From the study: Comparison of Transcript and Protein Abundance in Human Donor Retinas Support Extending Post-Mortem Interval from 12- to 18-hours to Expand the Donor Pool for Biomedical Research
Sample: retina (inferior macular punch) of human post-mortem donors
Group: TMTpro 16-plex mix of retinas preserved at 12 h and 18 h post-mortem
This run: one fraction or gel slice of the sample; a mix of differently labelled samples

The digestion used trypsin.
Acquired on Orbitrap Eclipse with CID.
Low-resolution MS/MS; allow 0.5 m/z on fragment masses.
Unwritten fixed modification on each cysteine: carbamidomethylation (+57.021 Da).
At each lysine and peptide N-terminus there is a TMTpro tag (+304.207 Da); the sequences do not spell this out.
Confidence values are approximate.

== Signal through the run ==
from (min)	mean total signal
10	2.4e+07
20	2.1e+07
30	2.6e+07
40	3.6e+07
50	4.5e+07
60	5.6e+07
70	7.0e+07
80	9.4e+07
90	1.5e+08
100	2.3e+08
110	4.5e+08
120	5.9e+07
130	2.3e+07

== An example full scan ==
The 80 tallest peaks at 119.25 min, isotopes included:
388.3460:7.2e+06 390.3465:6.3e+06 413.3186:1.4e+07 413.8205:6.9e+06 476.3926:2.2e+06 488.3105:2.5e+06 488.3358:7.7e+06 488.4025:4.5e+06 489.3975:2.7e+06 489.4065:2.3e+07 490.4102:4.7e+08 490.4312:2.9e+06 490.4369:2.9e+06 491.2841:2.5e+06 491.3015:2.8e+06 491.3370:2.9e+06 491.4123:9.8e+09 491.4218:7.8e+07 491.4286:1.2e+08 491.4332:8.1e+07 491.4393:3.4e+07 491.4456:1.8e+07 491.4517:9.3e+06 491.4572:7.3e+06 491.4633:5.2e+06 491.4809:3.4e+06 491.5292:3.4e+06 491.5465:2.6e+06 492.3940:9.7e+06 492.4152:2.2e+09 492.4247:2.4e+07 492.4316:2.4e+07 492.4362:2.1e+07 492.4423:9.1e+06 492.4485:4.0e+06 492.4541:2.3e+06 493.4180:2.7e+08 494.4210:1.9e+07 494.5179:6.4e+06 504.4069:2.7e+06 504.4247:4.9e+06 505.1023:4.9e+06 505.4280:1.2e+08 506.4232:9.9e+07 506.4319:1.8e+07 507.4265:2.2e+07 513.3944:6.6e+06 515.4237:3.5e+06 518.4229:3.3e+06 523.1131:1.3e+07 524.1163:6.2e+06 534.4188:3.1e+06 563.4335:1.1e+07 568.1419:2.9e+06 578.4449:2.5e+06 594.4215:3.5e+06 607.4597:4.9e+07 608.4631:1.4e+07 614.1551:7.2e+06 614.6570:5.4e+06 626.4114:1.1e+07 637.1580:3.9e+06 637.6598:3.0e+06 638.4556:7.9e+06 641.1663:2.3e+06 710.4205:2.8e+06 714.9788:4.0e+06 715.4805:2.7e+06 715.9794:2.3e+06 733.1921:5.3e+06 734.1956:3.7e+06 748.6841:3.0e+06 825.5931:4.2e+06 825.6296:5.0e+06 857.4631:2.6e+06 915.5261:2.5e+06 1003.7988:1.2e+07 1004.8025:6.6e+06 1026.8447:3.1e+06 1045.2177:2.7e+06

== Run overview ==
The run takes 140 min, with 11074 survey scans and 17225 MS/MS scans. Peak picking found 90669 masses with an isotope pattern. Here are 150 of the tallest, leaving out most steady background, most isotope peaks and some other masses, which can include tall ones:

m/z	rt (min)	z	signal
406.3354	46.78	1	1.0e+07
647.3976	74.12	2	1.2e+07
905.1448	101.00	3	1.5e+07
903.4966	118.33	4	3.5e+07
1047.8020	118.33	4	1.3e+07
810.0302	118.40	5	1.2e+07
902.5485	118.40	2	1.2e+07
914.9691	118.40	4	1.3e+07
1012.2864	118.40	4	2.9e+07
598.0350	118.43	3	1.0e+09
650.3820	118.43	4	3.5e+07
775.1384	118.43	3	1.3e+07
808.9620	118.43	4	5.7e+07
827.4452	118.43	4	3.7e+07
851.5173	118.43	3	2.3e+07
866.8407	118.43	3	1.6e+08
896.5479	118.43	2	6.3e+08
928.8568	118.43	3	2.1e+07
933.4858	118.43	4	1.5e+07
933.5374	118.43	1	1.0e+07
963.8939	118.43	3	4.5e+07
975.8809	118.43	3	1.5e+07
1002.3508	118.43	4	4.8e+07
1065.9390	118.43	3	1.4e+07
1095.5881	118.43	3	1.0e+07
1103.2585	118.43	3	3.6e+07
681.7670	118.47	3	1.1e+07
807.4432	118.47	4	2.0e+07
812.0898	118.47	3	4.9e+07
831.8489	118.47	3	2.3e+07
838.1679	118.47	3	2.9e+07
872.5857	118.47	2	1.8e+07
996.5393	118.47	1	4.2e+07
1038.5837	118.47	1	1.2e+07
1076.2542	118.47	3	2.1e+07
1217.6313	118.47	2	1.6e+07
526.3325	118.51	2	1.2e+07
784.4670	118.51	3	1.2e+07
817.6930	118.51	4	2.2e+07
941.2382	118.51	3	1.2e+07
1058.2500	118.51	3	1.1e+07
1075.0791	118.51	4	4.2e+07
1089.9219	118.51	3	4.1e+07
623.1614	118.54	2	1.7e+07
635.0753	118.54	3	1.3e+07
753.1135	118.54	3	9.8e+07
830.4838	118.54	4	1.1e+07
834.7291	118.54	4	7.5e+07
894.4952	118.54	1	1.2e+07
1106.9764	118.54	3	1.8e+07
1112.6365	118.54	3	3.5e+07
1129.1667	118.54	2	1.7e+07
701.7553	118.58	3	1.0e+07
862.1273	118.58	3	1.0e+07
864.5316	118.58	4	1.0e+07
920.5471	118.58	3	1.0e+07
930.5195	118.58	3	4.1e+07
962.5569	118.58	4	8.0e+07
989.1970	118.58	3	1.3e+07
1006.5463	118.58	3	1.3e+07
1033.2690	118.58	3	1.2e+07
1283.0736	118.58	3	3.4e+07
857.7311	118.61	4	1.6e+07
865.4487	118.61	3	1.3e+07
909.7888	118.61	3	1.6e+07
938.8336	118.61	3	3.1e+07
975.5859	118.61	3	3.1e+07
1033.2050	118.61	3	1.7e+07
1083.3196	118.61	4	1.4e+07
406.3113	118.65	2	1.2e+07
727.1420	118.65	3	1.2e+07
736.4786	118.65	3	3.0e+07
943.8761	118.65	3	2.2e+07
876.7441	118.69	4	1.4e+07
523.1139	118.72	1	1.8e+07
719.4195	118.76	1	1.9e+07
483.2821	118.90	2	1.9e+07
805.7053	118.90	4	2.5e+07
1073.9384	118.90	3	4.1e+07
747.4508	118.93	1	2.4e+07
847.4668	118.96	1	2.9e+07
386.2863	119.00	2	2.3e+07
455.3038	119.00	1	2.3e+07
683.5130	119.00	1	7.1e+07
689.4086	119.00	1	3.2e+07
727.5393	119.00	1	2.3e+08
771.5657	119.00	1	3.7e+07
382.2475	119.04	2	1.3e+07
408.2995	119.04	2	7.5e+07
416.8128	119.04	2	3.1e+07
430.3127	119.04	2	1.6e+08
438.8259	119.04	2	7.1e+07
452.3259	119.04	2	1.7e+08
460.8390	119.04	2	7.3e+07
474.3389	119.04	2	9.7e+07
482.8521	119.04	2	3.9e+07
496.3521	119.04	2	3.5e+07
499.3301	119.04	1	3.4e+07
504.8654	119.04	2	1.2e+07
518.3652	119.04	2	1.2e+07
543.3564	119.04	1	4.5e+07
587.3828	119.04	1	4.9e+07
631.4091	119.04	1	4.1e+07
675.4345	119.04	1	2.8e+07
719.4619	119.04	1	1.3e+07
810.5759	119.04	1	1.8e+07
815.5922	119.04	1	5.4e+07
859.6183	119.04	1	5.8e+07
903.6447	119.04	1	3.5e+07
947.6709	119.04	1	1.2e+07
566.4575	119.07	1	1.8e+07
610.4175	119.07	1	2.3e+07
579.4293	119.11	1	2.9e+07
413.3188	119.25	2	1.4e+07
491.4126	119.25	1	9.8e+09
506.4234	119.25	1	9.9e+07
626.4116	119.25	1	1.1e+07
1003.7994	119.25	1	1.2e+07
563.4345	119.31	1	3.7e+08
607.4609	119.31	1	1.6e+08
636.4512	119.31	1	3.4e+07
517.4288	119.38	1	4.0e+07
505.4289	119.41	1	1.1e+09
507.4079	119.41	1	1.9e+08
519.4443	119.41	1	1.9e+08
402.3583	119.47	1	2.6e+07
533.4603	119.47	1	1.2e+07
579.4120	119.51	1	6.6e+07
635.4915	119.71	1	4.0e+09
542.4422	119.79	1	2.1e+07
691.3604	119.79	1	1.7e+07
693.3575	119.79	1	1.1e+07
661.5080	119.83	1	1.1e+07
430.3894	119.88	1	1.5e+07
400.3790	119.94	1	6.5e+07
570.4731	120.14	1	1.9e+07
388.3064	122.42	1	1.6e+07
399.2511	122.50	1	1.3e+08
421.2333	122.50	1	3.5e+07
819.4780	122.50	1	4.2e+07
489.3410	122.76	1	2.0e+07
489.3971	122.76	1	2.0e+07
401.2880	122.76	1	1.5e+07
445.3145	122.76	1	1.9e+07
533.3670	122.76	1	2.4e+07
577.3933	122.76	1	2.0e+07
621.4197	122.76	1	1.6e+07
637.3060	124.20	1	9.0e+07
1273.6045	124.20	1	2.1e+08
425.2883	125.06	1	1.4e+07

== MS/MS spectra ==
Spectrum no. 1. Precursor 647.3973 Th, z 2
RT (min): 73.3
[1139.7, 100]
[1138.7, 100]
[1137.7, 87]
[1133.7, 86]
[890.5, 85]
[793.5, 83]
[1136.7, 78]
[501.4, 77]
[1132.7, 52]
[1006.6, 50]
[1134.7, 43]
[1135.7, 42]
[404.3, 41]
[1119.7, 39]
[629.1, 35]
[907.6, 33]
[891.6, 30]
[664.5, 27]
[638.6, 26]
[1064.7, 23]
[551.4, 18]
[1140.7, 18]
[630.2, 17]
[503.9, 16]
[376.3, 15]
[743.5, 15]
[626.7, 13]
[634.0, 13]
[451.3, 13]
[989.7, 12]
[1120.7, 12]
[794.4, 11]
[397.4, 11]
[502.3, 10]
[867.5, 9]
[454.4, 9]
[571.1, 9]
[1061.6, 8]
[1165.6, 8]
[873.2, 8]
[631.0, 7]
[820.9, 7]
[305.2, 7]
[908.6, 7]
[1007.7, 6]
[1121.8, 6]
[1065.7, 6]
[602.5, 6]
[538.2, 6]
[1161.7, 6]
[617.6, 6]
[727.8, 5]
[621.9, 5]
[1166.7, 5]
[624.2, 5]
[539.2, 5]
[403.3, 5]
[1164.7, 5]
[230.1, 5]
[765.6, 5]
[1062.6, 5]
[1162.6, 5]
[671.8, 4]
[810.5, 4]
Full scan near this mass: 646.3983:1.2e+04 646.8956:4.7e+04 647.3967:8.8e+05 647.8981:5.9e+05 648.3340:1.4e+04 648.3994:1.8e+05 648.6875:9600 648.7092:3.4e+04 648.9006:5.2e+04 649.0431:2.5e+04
Rank 1: VFLENVIR
Est. probability: 99%
Protein: Histone H4 (H4C1, P62805)
Annotated peaks: 501.4 y4 | 743.5 y6 | 890.5 y7 | 404.3 b1 | 551.4 b2 | 664.5 b3 | 793.5 b4 | 907.6 b5 | 1006.6 b6 | 1119.7 b7 | 989.7 b6-17 | 376.3 a1 | 638.6 prec-18^2 | 502.3 y4 M+1 | 794.4 b4 M+1 | 891.6 y7 M+1 | 908.6 b5 M+1 | 1007.7 b6 M+1 | 1120.7 b7 M+1

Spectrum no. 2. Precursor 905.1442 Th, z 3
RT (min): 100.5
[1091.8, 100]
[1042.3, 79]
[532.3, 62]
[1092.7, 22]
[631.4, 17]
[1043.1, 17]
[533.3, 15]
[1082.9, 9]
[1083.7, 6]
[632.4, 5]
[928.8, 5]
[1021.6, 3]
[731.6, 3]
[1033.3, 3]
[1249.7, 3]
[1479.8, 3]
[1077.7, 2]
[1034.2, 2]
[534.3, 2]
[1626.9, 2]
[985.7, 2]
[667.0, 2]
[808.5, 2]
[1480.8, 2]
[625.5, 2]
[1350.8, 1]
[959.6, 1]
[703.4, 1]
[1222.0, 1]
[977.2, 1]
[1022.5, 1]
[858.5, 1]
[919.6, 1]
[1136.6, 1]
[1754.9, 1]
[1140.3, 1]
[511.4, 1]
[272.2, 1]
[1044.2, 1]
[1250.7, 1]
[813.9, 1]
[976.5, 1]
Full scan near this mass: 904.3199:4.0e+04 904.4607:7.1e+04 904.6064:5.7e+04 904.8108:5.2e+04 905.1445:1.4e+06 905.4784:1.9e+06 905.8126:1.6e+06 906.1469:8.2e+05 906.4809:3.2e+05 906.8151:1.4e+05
Rank 1: FDGALNVDLTEFQTNLVPYPR
Est. probability: 99%
Protein: Tubulin alpha-1B chain (TUBA1B, P68363) (or a close relative)
Annotated peaks: 272.2 y2 | 532.3 y4 | 631.4 y5 | 858.5 y7 | 959.6 y8 | 808.5 b5 | 1021.6 b7 | 1136.6 b8 | 1249.7 b9 | 1350.8 b10 | 1479.8 b11 | 1626.9 b12 | 1754.9 b13 | 928.8 b14^2 | 1042.3 b16^2 | 1091.8 b17^2 | 731.6 b11-18^2 | 1033.3 b16-18^2 | 1082.9 b17-18^2 | 533.3 y4 M+1 | 632.4 y5 M+1 | 1022.5 b7 M+1 | 1250.7 b9 M+1 | 1480.8 b11 M+1

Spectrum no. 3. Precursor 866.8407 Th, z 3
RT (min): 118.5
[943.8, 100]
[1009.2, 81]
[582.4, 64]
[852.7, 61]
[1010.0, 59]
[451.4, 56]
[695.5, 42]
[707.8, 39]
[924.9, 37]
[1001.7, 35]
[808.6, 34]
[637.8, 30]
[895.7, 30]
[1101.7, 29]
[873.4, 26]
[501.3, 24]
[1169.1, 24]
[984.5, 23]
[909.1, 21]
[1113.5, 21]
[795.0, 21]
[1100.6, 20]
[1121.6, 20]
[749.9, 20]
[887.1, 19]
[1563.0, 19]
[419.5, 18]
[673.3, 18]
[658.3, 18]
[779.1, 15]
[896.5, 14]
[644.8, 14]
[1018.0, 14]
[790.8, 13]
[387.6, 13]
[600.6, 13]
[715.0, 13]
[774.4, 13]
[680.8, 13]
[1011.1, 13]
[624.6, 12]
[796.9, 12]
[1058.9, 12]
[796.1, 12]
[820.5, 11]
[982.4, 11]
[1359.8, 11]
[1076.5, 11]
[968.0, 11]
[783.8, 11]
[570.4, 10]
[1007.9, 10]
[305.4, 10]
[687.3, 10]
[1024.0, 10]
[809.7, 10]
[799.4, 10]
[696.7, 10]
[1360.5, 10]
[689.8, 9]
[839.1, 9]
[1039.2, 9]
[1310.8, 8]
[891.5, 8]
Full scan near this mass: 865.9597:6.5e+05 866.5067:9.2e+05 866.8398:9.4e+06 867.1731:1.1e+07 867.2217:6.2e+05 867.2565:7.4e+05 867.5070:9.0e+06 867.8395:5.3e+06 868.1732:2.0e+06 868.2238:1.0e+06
Rank 1: ITVVGVGAVGMACAISILMK
Est. probability: 99%
Protein: L-lactate dehydrogenase A chain (LDHA, P00338)
Annotated peaks: 451.4 y1 | 582.4 y2 | 695.5 y3 | 808.6 y4 | 895.7 y5 | 1310.8 y9 | 749.9 y11^2 | 799.4 y12^2 | 1001.7 b8 | 644.8 b11^2 | 1359.8 b12 | 680.8 b12^2 | 852.7 b15^2 | 1009.2 b18^2 | 570.4 b10-18^2 | 887.1 b16-18^2 | 943.8 b17-18^2 | 501.3 b2-18 or b8^2 | 696.7 y3 M+1 | 809.7 y4 M+1 | 896.5 y5 M+1

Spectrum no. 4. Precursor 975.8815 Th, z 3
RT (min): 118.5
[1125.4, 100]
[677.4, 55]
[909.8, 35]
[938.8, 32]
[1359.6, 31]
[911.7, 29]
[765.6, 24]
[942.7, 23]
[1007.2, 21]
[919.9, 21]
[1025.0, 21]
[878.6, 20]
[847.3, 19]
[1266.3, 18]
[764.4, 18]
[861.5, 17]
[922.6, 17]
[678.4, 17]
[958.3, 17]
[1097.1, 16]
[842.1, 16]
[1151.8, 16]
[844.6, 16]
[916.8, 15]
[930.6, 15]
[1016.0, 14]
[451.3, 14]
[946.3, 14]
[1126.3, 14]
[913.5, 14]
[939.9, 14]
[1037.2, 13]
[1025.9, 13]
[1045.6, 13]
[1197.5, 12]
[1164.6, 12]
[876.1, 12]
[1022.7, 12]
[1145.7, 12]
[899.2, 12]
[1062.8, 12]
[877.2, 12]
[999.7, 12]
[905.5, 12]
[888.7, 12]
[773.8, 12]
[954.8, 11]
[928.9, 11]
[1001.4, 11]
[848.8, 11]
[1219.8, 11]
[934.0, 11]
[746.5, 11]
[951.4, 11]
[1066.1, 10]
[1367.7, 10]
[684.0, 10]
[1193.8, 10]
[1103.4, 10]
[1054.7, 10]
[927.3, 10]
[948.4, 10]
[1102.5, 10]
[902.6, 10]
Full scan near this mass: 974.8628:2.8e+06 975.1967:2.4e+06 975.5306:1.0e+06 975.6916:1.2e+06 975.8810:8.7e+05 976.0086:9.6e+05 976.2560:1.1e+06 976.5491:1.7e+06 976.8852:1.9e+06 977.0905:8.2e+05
Rank 1: LGLALNFSVFYYEILNSPEK
Est. probability: 90%
Protein: 14-3-3 protein zeta/delta (YWHAZ, P63104) (or a close relative)
Annotated peaks: 451.3 y1 | 677.4 y3 | 764.4 y4 | 878.6 y5 | 1219.8 b9 | 684.0 b10^2 | 765.6 b11^2 | 911.7 b13^2 | 1125.4 b17^2 | 746.5 y4-18 | 861.5 y5-17 | 678.4 y3 M+1

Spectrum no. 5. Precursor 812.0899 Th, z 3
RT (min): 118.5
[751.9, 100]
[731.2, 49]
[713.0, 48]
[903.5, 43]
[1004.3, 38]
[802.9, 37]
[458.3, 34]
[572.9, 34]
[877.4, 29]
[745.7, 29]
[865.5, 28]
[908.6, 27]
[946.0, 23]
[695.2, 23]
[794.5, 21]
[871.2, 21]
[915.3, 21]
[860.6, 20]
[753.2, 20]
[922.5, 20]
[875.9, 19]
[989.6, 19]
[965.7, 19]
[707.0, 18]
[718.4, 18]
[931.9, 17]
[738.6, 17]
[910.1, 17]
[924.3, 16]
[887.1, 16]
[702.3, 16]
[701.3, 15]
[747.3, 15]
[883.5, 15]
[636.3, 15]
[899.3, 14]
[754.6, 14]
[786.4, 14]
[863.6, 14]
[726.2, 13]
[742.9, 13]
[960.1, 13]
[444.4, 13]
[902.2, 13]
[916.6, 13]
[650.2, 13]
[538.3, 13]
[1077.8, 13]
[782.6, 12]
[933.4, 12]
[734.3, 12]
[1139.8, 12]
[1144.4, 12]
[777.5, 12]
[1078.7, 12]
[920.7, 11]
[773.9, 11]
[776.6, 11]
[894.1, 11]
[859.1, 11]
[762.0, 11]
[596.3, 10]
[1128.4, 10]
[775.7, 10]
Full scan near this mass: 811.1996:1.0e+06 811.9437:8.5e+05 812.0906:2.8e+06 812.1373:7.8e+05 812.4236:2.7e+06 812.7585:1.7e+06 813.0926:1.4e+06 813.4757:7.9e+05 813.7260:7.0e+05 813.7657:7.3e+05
Rank 1: VDIVAINDPFIDLNYM[Oxidation]VY
Est. probability: 80%
Also possible: something else - 20%
Protein: Glyceraldehyde-3-phosphate dehydrogenase (GAPDH, P04406), if the peptide is right
Annotated peaks: 731.2 b4 | 915.3 b6 | 1144.4 b8 | 865.5 b13^2 | 922.5 b14^2 | 1004.3 b15^2 | 572.9 b8^2 or y4-18

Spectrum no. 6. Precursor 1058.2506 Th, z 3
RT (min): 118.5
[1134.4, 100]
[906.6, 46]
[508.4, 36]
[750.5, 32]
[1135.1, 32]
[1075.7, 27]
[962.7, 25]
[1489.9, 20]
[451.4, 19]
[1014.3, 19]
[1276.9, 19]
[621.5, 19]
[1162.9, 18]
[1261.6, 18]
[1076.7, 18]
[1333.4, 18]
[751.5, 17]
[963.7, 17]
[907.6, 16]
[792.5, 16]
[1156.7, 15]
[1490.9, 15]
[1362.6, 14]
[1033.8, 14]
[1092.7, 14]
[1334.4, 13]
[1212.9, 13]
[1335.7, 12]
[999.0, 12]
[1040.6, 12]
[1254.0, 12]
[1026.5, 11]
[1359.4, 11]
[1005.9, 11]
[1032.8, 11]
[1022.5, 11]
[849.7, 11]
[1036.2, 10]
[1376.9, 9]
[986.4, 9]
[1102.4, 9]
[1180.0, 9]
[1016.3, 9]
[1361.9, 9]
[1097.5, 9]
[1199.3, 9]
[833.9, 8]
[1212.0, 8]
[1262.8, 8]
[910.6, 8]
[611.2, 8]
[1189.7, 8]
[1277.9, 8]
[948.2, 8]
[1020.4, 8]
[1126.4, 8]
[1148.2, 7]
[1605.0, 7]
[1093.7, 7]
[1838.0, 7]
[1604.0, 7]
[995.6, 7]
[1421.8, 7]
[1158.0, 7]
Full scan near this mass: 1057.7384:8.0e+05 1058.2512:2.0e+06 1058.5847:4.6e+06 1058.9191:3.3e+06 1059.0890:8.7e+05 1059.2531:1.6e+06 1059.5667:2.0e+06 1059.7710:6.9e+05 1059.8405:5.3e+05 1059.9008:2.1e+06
Rank 1: IFVQGIIWDINSFDQWGVELGK
Est. probability: 99%
Protein: Glucose-6-phosphate isomerase (GPI, P06744)
Annotated peaks: 451.4 y1 | 508.4 y2 | 621.5 y3 | 750.5 y4 | 849.7 y5 | 906.6 y6 | 1092.7 y7 | 1335.7 y9 | 792.5 b4 | 962.7 b6 | 1075.7 b7 | 1261.6 b8 | 1376.9 b9 | 1489.9 b10 | 1604.0 b11 | 1838.0 b13 | 1134.4 b16^2 | 1276.9 b19^2 | 1333.4 b20^2 | 1361.9 b21^2 | 910.6 b13-18^2 | 1162.9 y17^2 or b17^2 | 751.5 y4 M+1 | 907.6 y6 M+1 | 963.7 b6 M+1 | 1076.7 b7 M+1 | 1093.7 y7 M+1 | 1262.8 b8 M+1 | 1490.9 b10 M+1 | 1605.0 b11 M+1

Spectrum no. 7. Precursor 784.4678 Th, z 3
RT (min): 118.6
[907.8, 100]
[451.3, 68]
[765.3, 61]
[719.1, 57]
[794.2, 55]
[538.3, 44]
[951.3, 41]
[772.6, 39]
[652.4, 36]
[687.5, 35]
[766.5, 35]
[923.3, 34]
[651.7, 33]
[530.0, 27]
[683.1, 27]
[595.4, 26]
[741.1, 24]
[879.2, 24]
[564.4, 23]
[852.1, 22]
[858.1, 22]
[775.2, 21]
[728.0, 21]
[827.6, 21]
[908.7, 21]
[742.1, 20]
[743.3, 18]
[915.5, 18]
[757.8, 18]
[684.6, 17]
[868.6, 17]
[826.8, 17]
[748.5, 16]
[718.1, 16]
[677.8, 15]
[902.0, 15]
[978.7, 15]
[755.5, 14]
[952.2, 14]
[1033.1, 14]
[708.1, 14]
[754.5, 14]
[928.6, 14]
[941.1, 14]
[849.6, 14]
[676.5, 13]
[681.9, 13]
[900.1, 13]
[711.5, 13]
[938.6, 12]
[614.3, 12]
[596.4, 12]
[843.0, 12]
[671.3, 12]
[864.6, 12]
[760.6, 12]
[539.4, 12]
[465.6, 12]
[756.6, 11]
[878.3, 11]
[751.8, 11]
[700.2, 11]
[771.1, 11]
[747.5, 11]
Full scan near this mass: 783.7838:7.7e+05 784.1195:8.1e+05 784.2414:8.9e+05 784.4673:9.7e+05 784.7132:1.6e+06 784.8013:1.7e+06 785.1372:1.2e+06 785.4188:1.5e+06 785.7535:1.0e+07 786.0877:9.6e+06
Rank 1: GIDIIIEMLANVNLSK
Est. probability: 99%
Protein: Quinone oxidoreductase (CRYZ, Q08257)
Annotated peaks: 451.3 y1 | 538.3 y2 | 765.3 y4 | 864.6 y5 | 978.7 y6 | 595.4 b8^2 | 652.4 b9^2 | 687.5 b10^2 | 794.2 b12^2 | 907.8 b14^2 | 951.3 b15^2 | 747.5 y4-18 | 539.4 y2 M+1

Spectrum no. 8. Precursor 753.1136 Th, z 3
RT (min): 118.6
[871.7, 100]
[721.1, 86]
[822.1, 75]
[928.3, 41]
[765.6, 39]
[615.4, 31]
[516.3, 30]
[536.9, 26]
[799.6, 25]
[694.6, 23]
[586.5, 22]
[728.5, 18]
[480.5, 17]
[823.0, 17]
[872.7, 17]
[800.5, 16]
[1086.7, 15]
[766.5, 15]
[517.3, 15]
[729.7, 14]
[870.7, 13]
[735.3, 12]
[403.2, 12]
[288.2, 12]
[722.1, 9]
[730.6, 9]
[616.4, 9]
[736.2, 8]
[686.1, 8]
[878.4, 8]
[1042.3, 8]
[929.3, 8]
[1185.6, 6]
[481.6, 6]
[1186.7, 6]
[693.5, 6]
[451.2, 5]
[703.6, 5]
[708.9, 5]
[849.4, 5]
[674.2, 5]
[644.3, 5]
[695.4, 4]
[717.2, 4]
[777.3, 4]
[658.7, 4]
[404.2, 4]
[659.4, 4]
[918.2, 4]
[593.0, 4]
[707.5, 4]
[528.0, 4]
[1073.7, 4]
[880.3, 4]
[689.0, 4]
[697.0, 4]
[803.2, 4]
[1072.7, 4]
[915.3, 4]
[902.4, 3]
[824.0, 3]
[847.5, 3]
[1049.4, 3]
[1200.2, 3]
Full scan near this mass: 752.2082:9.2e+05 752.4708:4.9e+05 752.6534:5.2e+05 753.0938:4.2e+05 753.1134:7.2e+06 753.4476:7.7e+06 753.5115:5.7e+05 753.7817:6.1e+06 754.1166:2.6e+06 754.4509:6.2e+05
Rank 1: LVWQQLVDTAALVIDLR
Est. probability: 99%
Protein: Retinol-binding protein 3 (RBP3, P10745)
Annotated peaks: 288.2 y2 | 403.2 y3 | 516.3 y4 | 615.4 y5 | 728.5 y6 | 799.6 y7 | 1086.7 y10 | 1185.6 y11 | 480.5 b5^2 | 1072.7 b6 | 536.9 b6^2 | 586.5 b7^2 | 694.6 b9^2 | 765.6 b11^2 | 822.1 b12^2 | 871.7 b13^2 | 928.3 b14^2 | 1042.3 b16^2 | 721.1 b10-18^2 | 404.2 y3 M+1 | 616.4 y5 M+1 | 800.5 y7 M+1 | 1186.7 y11 M+1

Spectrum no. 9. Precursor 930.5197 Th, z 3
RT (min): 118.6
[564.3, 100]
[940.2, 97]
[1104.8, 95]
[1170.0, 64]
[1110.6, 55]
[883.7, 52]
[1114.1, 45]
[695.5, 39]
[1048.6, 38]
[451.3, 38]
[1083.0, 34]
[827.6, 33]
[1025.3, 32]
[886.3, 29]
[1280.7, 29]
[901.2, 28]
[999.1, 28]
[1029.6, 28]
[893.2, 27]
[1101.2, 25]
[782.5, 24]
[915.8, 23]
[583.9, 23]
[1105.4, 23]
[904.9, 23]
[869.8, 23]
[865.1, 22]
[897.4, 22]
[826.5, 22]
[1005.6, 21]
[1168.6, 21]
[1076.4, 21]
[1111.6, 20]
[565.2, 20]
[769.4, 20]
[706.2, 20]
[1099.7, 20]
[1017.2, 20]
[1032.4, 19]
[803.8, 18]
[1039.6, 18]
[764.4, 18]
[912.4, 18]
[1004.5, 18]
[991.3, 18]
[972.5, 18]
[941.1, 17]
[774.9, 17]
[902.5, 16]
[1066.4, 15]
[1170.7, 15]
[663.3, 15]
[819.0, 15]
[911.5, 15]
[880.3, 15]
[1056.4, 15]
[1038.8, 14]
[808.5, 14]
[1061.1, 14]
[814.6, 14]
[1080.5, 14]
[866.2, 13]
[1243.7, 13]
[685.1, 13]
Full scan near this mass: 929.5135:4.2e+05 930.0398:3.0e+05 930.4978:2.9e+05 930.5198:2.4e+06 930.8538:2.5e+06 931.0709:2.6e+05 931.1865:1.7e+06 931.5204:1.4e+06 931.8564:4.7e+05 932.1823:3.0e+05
Rank 1: GYTNWAIGLSVADLIESMLK
Est. probability: 99%
Protein: L-lactate dehydrogenase B chain (LDHB, P07195)
Annotated peaks: 451.3 y1 | 564.3 y2 | 695.5 y3 | 782.5 y4 | 911.5 y5 | 897.4 y14^2 | 1025.3 y16^2 | 1083.0 y17^2 | 1110.6 b7 | 1280.7 b9 | 769.4 b12^2 | 883.7 b14^2 | 940.2 b15^2 | 1004.5 b16^2 | 1114.1 b18^2 | 1170.0 b19^2 | 1104.8 b18-18^2 | 565.2 y2 M+1 | 1111.6 b7 M+1

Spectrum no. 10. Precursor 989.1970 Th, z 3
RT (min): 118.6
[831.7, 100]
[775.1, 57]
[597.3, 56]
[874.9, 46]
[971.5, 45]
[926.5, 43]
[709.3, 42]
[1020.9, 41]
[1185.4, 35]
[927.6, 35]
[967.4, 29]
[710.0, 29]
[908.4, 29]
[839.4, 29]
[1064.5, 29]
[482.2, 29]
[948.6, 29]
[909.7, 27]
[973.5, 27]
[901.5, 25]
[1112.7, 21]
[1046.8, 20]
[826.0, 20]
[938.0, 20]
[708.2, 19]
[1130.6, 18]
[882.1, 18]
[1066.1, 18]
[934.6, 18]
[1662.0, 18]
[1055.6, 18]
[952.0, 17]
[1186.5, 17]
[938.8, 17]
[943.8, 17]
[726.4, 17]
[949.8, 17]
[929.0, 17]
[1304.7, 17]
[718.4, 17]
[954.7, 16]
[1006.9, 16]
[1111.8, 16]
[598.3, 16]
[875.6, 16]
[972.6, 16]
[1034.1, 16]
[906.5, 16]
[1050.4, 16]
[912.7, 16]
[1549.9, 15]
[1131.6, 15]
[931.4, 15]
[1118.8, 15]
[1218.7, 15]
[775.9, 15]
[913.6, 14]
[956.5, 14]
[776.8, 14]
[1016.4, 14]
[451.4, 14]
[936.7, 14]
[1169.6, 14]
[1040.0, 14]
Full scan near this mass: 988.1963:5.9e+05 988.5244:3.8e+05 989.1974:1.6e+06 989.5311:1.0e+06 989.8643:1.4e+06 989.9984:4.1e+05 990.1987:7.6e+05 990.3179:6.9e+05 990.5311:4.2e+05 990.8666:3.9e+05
Rank 1: DLVILLYETALLSSGFSLEDPQTH
Est. probability: 90%
Protein: Heat shock protein HSP 90-alpha (HSP90AA1, P07900)
Annotated peaks: 482.2 y4 | 597.3 y5 | 726.4 y6 | 839.4 y7 | 926.5 y8 | 1130.6 y10 | 1304.7 y12 | 709.3 y13^2 | 971.5 b6 | 775.1 b11^2 | 1662.0 b12 | 831.7 b12^2 | 874.9 b13^2 | 1020.9 b16^2 | 1185.4 b19^2 | 908.4 y8-18 | 909.7 b14-18^2 | 598.3 y5 M+1 | 972.6 b6 M+1 | 1131.6 y10 M+1

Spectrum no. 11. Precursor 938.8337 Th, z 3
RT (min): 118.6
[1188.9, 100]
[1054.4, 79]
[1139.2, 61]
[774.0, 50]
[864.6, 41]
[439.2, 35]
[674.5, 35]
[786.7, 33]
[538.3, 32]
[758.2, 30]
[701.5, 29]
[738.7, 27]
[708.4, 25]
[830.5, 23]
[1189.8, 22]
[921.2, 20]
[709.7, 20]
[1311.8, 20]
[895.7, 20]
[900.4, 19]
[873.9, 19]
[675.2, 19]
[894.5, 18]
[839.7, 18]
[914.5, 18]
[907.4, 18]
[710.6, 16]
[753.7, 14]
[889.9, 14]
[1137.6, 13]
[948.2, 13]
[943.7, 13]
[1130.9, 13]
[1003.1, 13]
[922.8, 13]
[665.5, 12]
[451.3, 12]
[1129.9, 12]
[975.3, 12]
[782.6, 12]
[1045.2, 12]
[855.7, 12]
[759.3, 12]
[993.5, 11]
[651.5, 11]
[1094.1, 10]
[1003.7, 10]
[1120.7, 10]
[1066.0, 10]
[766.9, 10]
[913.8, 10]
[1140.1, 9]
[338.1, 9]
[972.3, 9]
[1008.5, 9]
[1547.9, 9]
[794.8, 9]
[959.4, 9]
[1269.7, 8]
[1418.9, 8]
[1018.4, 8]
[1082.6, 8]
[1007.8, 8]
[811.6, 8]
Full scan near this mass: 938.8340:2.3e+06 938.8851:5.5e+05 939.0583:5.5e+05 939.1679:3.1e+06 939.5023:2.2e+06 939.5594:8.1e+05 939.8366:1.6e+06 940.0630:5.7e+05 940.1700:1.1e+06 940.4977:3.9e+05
Rank 1: IDLIAIADFAAGAMENWGLVTYR
Est. probability: 99%
Protein: Puromycin-sensitive aminopeptidase (NPEPPS, P55786)
Annotated peaks: 338.1 y2 | 439.2 y3 | 538.3 y4 | 651.5 y5 | 708.4 y6 | 894.5 y7 | 1008.5 y8 | 1137.6 y9 | 943.7 b6 | 674.5 b10^2 | 1418.9 b11 | 738.7 b12^2 | 774.0 b13^2 | 839.7 b14^2 | 1054.4 b17^2 | 1082.6 b18^2 | 1139.2 b19^2 | 1188.9 b20^2 | 1045.2 b17-18^2 | 1311.8 b22-18^2 | 830.5 b5 or b14-18^2

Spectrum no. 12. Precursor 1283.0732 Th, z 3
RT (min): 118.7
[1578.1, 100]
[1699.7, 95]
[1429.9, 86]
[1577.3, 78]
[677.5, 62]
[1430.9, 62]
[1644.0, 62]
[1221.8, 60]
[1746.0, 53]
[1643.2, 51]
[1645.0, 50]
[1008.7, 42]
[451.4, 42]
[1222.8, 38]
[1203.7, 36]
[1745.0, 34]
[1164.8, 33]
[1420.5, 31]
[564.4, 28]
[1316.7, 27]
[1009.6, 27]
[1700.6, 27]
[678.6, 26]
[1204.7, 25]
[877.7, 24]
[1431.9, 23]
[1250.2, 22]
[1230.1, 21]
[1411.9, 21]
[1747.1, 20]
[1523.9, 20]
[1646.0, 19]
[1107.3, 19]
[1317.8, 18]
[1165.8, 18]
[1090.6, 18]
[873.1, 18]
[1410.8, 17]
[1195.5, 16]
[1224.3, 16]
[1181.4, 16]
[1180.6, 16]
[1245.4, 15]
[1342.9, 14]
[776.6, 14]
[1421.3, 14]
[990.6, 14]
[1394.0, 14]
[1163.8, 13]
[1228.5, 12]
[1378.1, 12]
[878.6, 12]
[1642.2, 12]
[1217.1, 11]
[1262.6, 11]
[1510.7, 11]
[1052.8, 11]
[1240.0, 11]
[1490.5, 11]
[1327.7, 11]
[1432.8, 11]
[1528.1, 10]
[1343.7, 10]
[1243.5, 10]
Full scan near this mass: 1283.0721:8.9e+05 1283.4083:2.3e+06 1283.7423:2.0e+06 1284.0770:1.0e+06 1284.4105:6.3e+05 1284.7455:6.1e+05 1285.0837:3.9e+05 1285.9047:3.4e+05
Rank 1: SENVQDLLLLDVTPLSLGIETAGGVMTVLIK
Est. probability: 99%
Protein: Heat shock cognate 71 kDa protein (HSPA8, P11142)
Annotated peaks: 451.4 y1 | 564.4 y2 | 677.5 y3 | 776.6 y4 | 877.7 y5 | 1008.7 y6 | 1164.8 y8 | 1221.8 y9 | 1394.0 y11 | 1090.6 b7 | 1203.7 b8 | 1316.7 b9 | 1429.9 b10 | 1644.0 b12 | 1745.0 b13 | 873.1 b13^2 | 1420.5 b25^2 | 678.6 y3 M+1 | 878.6 y5 M+1 | 1009.6 y6 M+1 | 1165.8 y8 M+1 | 1222.8 y9 M+1 | 1317.8 b9 M+1 | 1430.9 b10 M+1 | 1645.0 b12 M+1

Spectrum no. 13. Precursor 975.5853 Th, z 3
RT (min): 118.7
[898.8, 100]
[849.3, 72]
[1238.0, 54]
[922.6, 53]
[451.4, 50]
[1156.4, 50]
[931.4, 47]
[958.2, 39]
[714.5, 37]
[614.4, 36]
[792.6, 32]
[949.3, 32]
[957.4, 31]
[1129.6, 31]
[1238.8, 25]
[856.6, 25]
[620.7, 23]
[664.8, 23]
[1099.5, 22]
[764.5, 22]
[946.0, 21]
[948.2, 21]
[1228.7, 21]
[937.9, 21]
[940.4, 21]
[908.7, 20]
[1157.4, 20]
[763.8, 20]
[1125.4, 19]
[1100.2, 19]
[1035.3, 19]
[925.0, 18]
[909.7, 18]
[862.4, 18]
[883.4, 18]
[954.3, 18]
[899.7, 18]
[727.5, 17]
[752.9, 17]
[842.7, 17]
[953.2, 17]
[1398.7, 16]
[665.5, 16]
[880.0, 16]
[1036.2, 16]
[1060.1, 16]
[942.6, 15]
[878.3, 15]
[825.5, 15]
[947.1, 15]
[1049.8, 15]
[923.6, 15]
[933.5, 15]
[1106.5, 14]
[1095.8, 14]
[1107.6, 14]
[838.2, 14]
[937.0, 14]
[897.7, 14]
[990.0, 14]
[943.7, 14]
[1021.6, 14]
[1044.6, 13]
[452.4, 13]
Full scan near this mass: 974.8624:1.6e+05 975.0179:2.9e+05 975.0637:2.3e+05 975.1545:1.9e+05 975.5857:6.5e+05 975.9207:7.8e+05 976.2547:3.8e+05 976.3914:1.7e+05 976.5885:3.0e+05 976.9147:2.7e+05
Rank 1: IIPAIATTTAAVVGLVCLELYK
Est. probability: 90%
Protein: Ubiquitin-like modifier-activating enzyme 1 (UBA1, P22314)
Annotated peaks: 451.4 y1 | 614.4 y2 | 727.5 y3 | 856.6 y4 | 1129.6 y6 | 1228.7 y7 | 1398.7 y9 | 1021.6 y16^2 | 714.5 b12^2 | 792.6 b14^2 | 849.3 b15^2 | 898.8 b16^2 | 1035.3 b18^2 | 1156.4 b20^2 | 1238.0 b21^2 | 452.4 y1 M+1

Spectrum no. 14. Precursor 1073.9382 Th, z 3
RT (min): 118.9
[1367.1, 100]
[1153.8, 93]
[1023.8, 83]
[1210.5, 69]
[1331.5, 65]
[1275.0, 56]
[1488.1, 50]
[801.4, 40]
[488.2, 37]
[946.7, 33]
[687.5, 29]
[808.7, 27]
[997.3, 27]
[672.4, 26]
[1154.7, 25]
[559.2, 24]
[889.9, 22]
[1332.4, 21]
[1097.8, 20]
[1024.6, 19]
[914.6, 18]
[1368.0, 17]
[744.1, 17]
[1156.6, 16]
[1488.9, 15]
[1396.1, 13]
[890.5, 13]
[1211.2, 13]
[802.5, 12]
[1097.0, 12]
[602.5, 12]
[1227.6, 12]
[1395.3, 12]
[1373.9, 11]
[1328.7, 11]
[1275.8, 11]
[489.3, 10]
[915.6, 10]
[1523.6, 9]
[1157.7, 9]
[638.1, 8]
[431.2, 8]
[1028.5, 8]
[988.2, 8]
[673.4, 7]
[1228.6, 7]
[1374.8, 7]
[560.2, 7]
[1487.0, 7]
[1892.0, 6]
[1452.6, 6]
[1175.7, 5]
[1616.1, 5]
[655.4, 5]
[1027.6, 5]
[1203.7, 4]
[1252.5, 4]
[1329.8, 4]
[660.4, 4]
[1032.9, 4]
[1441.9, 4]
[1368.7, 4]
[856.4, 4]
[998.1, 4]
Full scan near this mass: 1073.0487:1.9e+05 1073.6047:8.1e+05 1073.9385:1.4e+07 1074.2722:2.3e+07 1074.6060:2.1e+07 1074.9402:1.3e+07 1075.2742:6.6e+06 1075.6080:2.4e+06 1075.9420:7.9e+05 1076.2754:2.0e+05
Rank 1: VGAGAPVYLAAVLEYLTAEILELAGNAAR
Est. probability: 99%
Protein: Histone H2AX (H2AX, P16104) (or a close relative)
Annotated peaks: 431.2 y4 | 488.2 y5 | 559.2 y6 | 672.4 y7 | 801.4 y8 | 914.6 y9 | 1027.6 y10 | 1156.6 y11 | 1227.6 y12 | 1328.7 y13 | 1441.9 y14 | 660.4 b5 | 856.4 b7 | 1203.7 b10 | 602.5 b10^2 | 638.1 b11^2 | 1373.9 b12 | 687.5 b12^2 | 1487.0 b13 | 744.1 b13^2 | 1616.1 b14 | 808.7 b14^2 | 889.9 b15^2 | 1892.0 b16 | 946.7 b16^2 | 997.3 b17^2 | 1032.9 b18^2 | 1097.0 b19^2 | 1153.8 b20^2 | 1210.5 b21^2 | 1275.0 b22^2 | 1331.5 b23^2 | 1367.1 b24^2 | 1395.3 b25^2 | 1452.6 b26^2 | 1488.1 b27^2 | 1523.6 b28^2 | 655.4 y7-17 | 988.2 b17-18^2 | 1023.8 b18-18^2 | 1175.7 a10 | 489.3 y5 M+1 | 560.2 y6 M+1 | 673.4 y7 M+1 | 802.5 y8 M+1 | 915.6 y9 M+1 | 1157.7 y11 M+1 | 1228.6 y12 M+1 | 1329.8 y13 M+1 | 1374.8 b12 M+1

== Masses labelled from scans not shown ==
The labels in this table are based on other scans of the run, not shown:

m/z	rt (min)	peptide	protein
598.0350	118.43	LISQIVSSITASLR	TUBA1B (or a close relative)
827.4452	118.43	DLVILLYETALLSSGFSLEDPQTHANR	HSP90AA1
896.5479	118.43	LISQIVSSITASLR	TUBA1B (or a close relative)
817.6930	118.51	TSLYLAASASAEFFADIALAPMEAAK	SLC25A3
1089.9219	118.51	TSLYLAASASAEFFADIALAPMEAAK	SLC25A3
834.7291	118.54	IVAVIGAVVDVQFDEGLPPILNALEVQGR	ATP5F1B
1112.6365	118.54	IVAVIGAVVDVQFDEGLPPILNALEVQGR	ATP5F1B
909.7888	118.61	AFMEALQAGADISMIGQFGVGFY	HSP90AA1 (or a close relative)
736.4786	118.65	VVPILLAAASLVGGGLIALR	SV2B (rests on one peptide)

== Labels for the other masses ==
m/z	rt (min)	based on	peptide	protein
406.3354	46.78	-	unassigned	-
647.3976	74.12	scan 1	VFLENVIR	H4C1
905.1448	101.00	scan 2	FDGALNVDLTEFQTNLVPYPR	TUBA1B (or a close relative)
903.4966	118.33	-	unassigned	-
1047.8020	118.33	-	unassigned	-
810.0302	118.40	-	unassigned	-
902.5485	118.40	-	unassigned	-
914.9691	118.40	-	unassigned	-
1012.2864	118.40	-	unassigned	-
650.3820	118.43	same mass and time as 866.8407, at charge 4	ITVVGVGAVGMACAISILMK	LDHA
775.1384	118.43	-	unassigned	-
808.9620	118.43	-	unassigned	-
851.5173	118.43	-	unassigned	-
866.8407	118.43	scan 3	ITVVGVGAVGMACAISILMK	LDHA
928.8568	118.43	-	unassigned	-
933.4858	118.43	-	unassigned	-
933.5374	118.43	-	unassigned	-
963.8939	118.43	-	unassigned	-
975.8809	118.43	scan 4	LGLALNFSVFYYEILNSPEK	YWHAZ (or a close relative)
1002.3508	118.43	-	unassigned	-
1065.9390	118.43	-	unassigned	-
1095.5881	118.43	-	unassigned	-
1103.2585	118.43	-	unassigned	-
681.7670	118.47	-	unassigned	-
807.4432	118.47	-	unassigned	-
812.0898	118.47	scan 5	VDIVAINDPFIDLNYM[Oxidation]VY (uncertain)	GAPDH, if the peptide is right
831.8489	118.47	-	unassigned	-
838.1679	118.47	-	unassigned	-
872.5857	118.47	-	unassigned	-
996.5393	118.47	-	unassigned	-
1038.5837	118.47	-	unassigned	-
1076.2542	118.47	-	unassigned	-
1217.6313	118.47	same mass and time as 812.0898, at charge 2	VDIVAINDPFIDLNYM[Oxidation]VY (uncertain)	GAPDH, if the peptide is right
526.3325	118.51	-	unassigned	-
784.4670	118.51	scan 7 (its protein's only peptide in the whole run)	GIDIIIEMLANVNLSK	CRYZ (rests on one peptide)
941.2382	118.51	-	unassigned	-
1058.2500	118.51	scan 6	IFVQGIIWDINSFDQWGVELGK	GPI
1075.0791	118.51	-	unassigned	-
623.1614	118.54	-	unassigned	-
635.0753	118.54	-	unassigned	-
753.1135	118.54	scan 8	LVWQQLVDTAALVIDLR	RBP3
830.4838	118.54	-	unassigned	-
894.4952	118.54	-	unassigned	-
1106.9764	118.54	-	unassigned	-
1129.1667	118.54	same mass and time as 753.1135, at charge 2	LVWQQLVDTAALVIDLR	RBP3
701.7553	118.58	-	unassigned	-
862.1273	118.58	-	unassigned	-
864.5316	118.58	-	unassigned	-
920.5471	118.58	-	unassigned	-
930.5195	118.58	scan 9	GYTNWAIGLSVADLIESMLK	LDHB
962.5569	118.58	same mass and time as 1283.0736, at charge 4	SENVQDLLLLDVTPLSLGIETAGGVMTVLIK	HSPA8
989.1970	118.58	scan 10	DLVILLYETALLSSGFSLEDPQTH	HSP90AA1
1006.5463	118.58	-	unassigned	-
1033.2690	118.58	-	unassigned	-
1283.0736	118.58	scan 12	SENVQDLLLLDVTPLSLGIETAGGVMTVLIK	HSPA8
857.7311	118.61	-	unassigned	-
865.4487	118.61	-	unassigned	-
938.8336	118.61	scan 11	IDLIAIADFAAGAMENWGLVTYR	NPEPPS
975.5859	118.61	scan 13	IIPAIATTTAAVVGLVCLELYK	UBA1
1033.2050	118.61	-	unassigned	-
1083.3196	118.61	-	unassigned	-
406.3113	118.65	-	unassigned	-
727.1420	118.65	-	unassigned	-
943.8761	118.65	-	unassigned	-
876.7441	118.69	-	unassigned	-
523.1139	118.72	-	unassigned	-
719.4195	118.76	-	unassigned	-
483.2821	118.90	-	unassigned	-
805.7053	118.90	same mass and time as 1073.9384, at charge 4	VGAGAPVYLAAVLEYLTAEILELAGNAAR	H2AX (or a close relative)
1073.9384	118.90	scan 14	VGAGAPVYLAAVLEYLTAEILELAGNAAR	H2AX (or a close relative)
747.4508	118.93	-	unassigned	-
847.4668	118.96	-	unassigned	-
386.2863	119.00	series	likely an ethoxylated polymer, in a series 44.026 Da apart in neutral mass	-
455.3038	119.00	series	likely an ethoxylated polymer, in a series 44.026 Da apart in neutral mass	-
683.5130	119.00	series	likely an ethoxylated polymer, in a series 44.026 Da apart in neutral mass	-
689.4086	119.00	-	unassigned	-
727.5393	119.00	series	likely an ethoxylated polymer, in a series 44.026 Da apart in neutral mass	-
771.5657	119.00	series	likely an ethoxylated polymer, in a series 44.026 Da apart in neutral mass	-
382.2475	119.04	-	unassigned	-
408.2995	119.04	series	likely an ethoxylated polymer, in a series 44.026 Da apart in neutral mass	-
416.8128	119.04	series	likely an ethoxylated polymer, in a series 44.026 Da apart in neutral mass	-
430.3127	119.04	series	likely an ethoxylated polymer, in a series 44.026 Da apart in neutral mass	-
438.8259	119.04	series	likely an ethoxylated polymer, in a series 44.026 Da apart in neutral mass	-
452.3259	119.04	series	likely an ethoxylated polymer, in a series 44.026 Da apart in neutral mass	-
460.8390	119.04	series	likely an ethoxylated polymer, in a series 44.026 Da apart in neutral mass	-
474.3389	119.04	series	likely an ethoxylated polymer, in a series 44.026 Da apart in neutral mass	-
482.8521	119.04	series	likely an ethoxylated polymer, in a series 44.026 Da apart in neutral mass	-
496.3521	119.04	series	likely an ethoxylated polymer, in a series 44.026 Da apart in neutral mass	-
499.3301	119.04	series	likely an ethoxylated polymer, in a series 44.026 Da apart in neutral mass	-
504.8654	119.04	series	likely an ethoxylated polymer, in a series 44.026 Da apart in neutral mass	-
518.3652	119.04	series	likely an ethoxylated polymer, in a series 44.026 Da apart in neutral mass	-
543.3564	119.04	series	likely an ethoxylated polymer, in a series 44.026 Da apart in neutral mass	-
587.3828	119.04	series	likely an ethoxylated polymer, in a series 44.026 Da apart in neutral mass	-
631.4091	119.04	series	likely an ethoxylated polymer, in a series 44.026 Da apart in neutral mass	-
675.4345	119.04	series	likely an ethoxylated polymer, in a series 44.026 Da apart in neutral mass	-
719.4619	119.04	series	likely an ethoxylated polymer, in a series 44.026 Da apart in neutral mass	-
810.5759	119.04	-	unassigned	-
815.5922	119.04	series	likely an ethoxylated polymer, in a series 44.026 Da apart in neutral mass	-
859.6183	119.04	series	likely an ethoxylated polymer, in a series 44.026 Da apart in neutral mass	-
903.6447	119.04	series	likely an ethoxylated polymer, in a series 44.026 Da apart in neutral mass	-
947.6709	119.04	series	likely an ethoxylated polymer, in a series 44.026 Da apart in neutral mass	-
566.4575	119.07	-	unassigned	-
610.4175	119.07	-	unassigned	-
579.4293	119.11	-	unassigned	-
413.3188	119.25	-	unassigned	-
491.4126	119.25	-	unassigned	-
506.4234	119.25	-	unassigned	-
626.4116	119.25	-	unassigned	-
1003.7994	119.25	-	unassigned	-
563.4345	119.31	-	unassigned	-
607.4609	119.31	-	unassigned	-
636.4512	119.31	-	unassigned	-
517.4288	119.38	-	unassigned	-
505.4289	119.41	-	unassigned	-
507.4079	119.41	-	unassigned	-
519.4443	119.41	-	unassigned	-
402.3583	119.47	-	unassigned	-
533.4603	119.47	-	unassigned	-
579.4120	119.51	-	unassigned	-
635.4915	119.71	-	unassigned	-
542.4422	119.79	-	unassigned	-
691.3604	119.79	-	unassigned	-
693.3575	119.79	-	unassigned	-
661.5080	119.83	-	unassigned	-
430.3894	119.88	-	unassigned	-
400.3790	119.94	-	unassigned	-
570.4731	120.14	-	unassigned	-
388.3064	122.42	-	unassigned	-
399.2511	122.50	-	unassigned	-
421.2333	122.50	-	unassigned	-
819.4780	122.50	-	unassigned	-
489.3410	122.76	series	likely an ethoxylated polymer, in a series 44.026 Da apart in neutral mass	-
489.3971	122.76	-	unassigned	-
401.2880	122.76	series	likely an ethoxylated polymer, in a series 44.026 Da apart in neutral mass	-
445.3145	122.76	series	likely an ethoxylated polymer, in a series 44.026 Da apart in neutral mass	-
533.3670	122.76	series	likely an ethoxylated polymer, in a series 44.026 Da apart in neutral mass	-
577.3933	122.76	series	likely an ethoxylated polymer, in a series 44.026 Da apart in neutral mass	-
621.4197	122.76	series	likely an ethoxylated polymer, in a series 44.026 Da apart in neutral mass	-
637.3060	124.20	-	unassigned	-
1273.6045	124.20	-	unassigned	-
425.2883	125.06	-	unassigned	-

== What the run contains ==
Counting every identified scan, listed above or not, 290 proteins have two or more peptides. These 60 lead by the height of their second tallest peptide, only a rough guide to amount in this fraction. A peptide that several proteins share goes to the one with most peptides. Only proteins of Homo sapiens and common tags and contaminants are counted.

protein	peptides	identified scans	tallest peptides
Heat shock protein HSP 90-alpha (HSP90AA1, P07900)	12	19	3.7e+07 1.6e+07 1.3e+07
Tubulin alpha-1B chain (TUBA1B, P68363) (or a close relative)	20	57	1.0e+09 1.5e+07 4.1e+06
Heat shock cognate 71 kDa protein (HSPA8, P11142)	12	31	3.4e+07 8.0e+06 2.3e+06
Histone H2AX (H2AX, P16104)	7	19	4.1e+07 6.4e+06 6.3e+06
Gamma-enolase (ENO2, P09104)	17	81	1.1e+07 6.3e+06 1.5e+06
Creatine kinase B-type (CKB, P12277)	13	39	6.5e+06 4.0e+06 1.9e+06
Glyceraldehyde-3-phosphate dehydrogenase (GAPDH, P04406)	13	62	4.9e+07 3.2e+06 2.4e+06
Tubulin beta-4B chain (TUBB4B, P68371)	19	51	3.4e+06 3.1e+06 2.9e+06
Histone H2B type 3-B (H2BC26, Q8N257) (or a close relative)	5	19	1.3e+07 3.1e+06 3.2e+05
Vimentin (VIM, P08670)	9	15	4.4e+06 3.1e+06 2.5e+05
L-lactate dehydrogenase B chain (LDHB, P07195)	5	11	4.1e+07 2.2e+06 1.6e+05
Alpha-enolase (ENO1, P06733)	12	27	2.4e+06 2.1e+06 1.6e+06
14-3-3 protein zeta/delta (YWHAZ, P63104)	7	10	1.5e+07 2.1e+06 1.0e+06
Retinol-binding protein 3 (RBP3, P10745)	22	31	9.8e+07 2.0e+06 1.7e+06
L-lactate dehydrogenase A chain (LDHA, P00338)	9	28	1.6e+08 1.9e+06 1.3e+06
Triosephosphate isomerase (TPI1, P60174)	7	15	4.0e+06 1.9e+06 9.4e+05
Albumin (ALB, P02768)	18	29	2.0e+06 1.7e+06 1.4e+06
Histone H4 (H4C1, P62805)	5	19	1.2e+07 1.6e+06 8.1e+05
S-arrestin (SAG, P10523)	14	32	6.3e+06 1.5e+06 8.1e+05
Tubulin alpha-1A chain (TUBA1A, Q71U36) (or a close relative)	2	8	2.9e+06 1.4e+06
Carbonic anhydrase 2 (CA2, P00918)	7	12	1.3e+06 1.3e+06 7.9e+05
Actin, cytoplasmic 2 (ACTG1, P63261) (or a close relative)	11	27	1.4e+07 1.2e+06 2.2e+05
Guanine nucleotide-binding protein G(I)/G(S)/G(T) subunit beta-1 (GNB1, P62873)	11	23	1.4e+06 1.1e+06 4.6e+05
Hemoglobin subunit beta (HBB, P68871)	6	21	1.5e+06 1.1e+06 9.0e+05
Retinaldehyde-binding protein 1 (RLBP1, P12271)	6	10	2.1e+06 1.1e+06 2.1e+05
Core histone macro-H2A.1 (MACROH2A1, O75367)	10	14	2.4e+06 1.0e+06 5.0e+05
Histone H2A type 2-A (H2AC18, Q6FI13) (or a close relative)	2	2	6.2e+06 9.7e+05
Recoverin (RCVRN, P35243)	7	12	2.2e+06 9.4e+05 7.1e+05
Pyruvate kinase PKM (PKM, P14618)	19	34	9.6e+05 8.9e+05 6.2e+05
Arrestin-C (ARR3, P36575)	8	11	1.3e+06 8.8e+05 3.4e+05
Phosphoglycerate kinase 1 (PGK1, P00558)	15	29	1.5e+06 8.4e+05 6.1e+05
Glycogen phosphorylase, liver form (PYGL, P06737)	7	10	3.0e+06 7.0e+05 2.0e+05
Alpha-crystallin A chain (CRYAA, P02489)	5	9	1.3e+06 7.0e+05 1.9e+05
Fructose-bisphosphate aldolase A (ALDOA, P04075)	8	14	9.5e+05 6.7e+05 3.8e+05
Fructose-bisphosphate aldolase C (ALDOC, P09972)	5	10	2.1e+06 6.7e+05 4.9e+05
Peroxiredoxin-2 (PRDX2, P32119)	7	10	8.0e+05 6.5e+05 2.4e+05
Non-selective voltage-gated ion channel VDAC1 (VDAC1, P21796)	10	15	6.8e+05 6.1e+05 4.6e+05
Dihydropyrimidinase-related protein 2 (DPYSL2, Q16555)	10	16	9.2e+05 5.8e+05 4.4e+05
ATP synthase F(1) complex subunit alpha, mitochondrial (ATP5F1A, P25705)	5	6	2.0e+06 5.7e+05 4.6e+05
Guanine nucleotide-binding protein G(t) subunit alpha-1 (GNAT1, P11488)	4	10	1.1e+06 4.8e+05 4.0e+05
Annexin A5 (ANXA5, P08758)	4	4	1.1e+06 4.5e+05 2.8e+05
Excitatory amino acid transporter 1 (SLC1A3, P43003)	3	4	6.6e+06 4.5e+05 7.6e+04
ATP synthase F(1) complex subunit beta, mitochondrial (ATP5F1B, P06576)	12	21	7.5e+07 4.3e+05 3.1e+05
Histone H3.3 (H3-3A, P84243)	5	6	8.6e+06 4.2e+05 1.5e+05
Hexokinase-1 (HK1, P19367)	7	8	9.1e+06 3.8e+05 2.2e+05
Heat shock 70 kDa protein 1A (HSPA1A, P0DMV8)	7	10	3.7e+05 3.6e+05 1.4e+05
Tubulin beta-2A chain (TUBB2A, Q13885) (or a close relative)	3	10	1.1e+06 3.6e+05 1.7e+05
Elongation factor 1-alpha 1 (EEF1A1, P68104) (or a close relative)	12	18	4.5e+05 3.5e+05 2.4e+05
ADP/ATP translocase 1 (SLC25A4, P12235)	7	10	4.3e+05 3.5e+05 3.5e+05
Glutamine synthetase (GLUL, P15104)	4	7	9.4e+05 3.4e+05 1.2e+05
Glucose-6-phosphate isomerase (GPI, P06744)	9	12	1.1e+07 3.2e+05 2.2e+05
Histone H1.4 (H1-4, P10412)	6	9	2.1e+06 3.1e+05 1.7e+05
Microtubule-associated protein 1B (MAP1B, P46821)	10	11	4.9e+05 3.0e+05 1.9e+05
Histone H1.2 (H1-2, P16403)	2	3	4.1e+05 3.0e+05
Peroxiredoxin-1 (PRDX1, Q06830)	3	5	4.0e+05 2.9e+05 1.7e+05
Transaldolase (TALDO1, P37837)	7	10	9.6e+05 2.8e+05 2.7e+05
Syntaxin-binding protein 1 (STXBP1, P61764)	8	9	8.6e+05 2.8e+05 2.5e+05
Superoxide dismutase [Mn], mitochondrial (SOD2, P04179)	3	6	4.0e+05 2.8e+05 9.4e+04
Glutathione S-transferase P (GSTP1, P09211)	7	10	4.4e+05 2.6e+05 2.3e+05
Phosphopentomutase (PGM2, Q96G03)	5	6	2.7e+05 2.6e+05 1.0e+05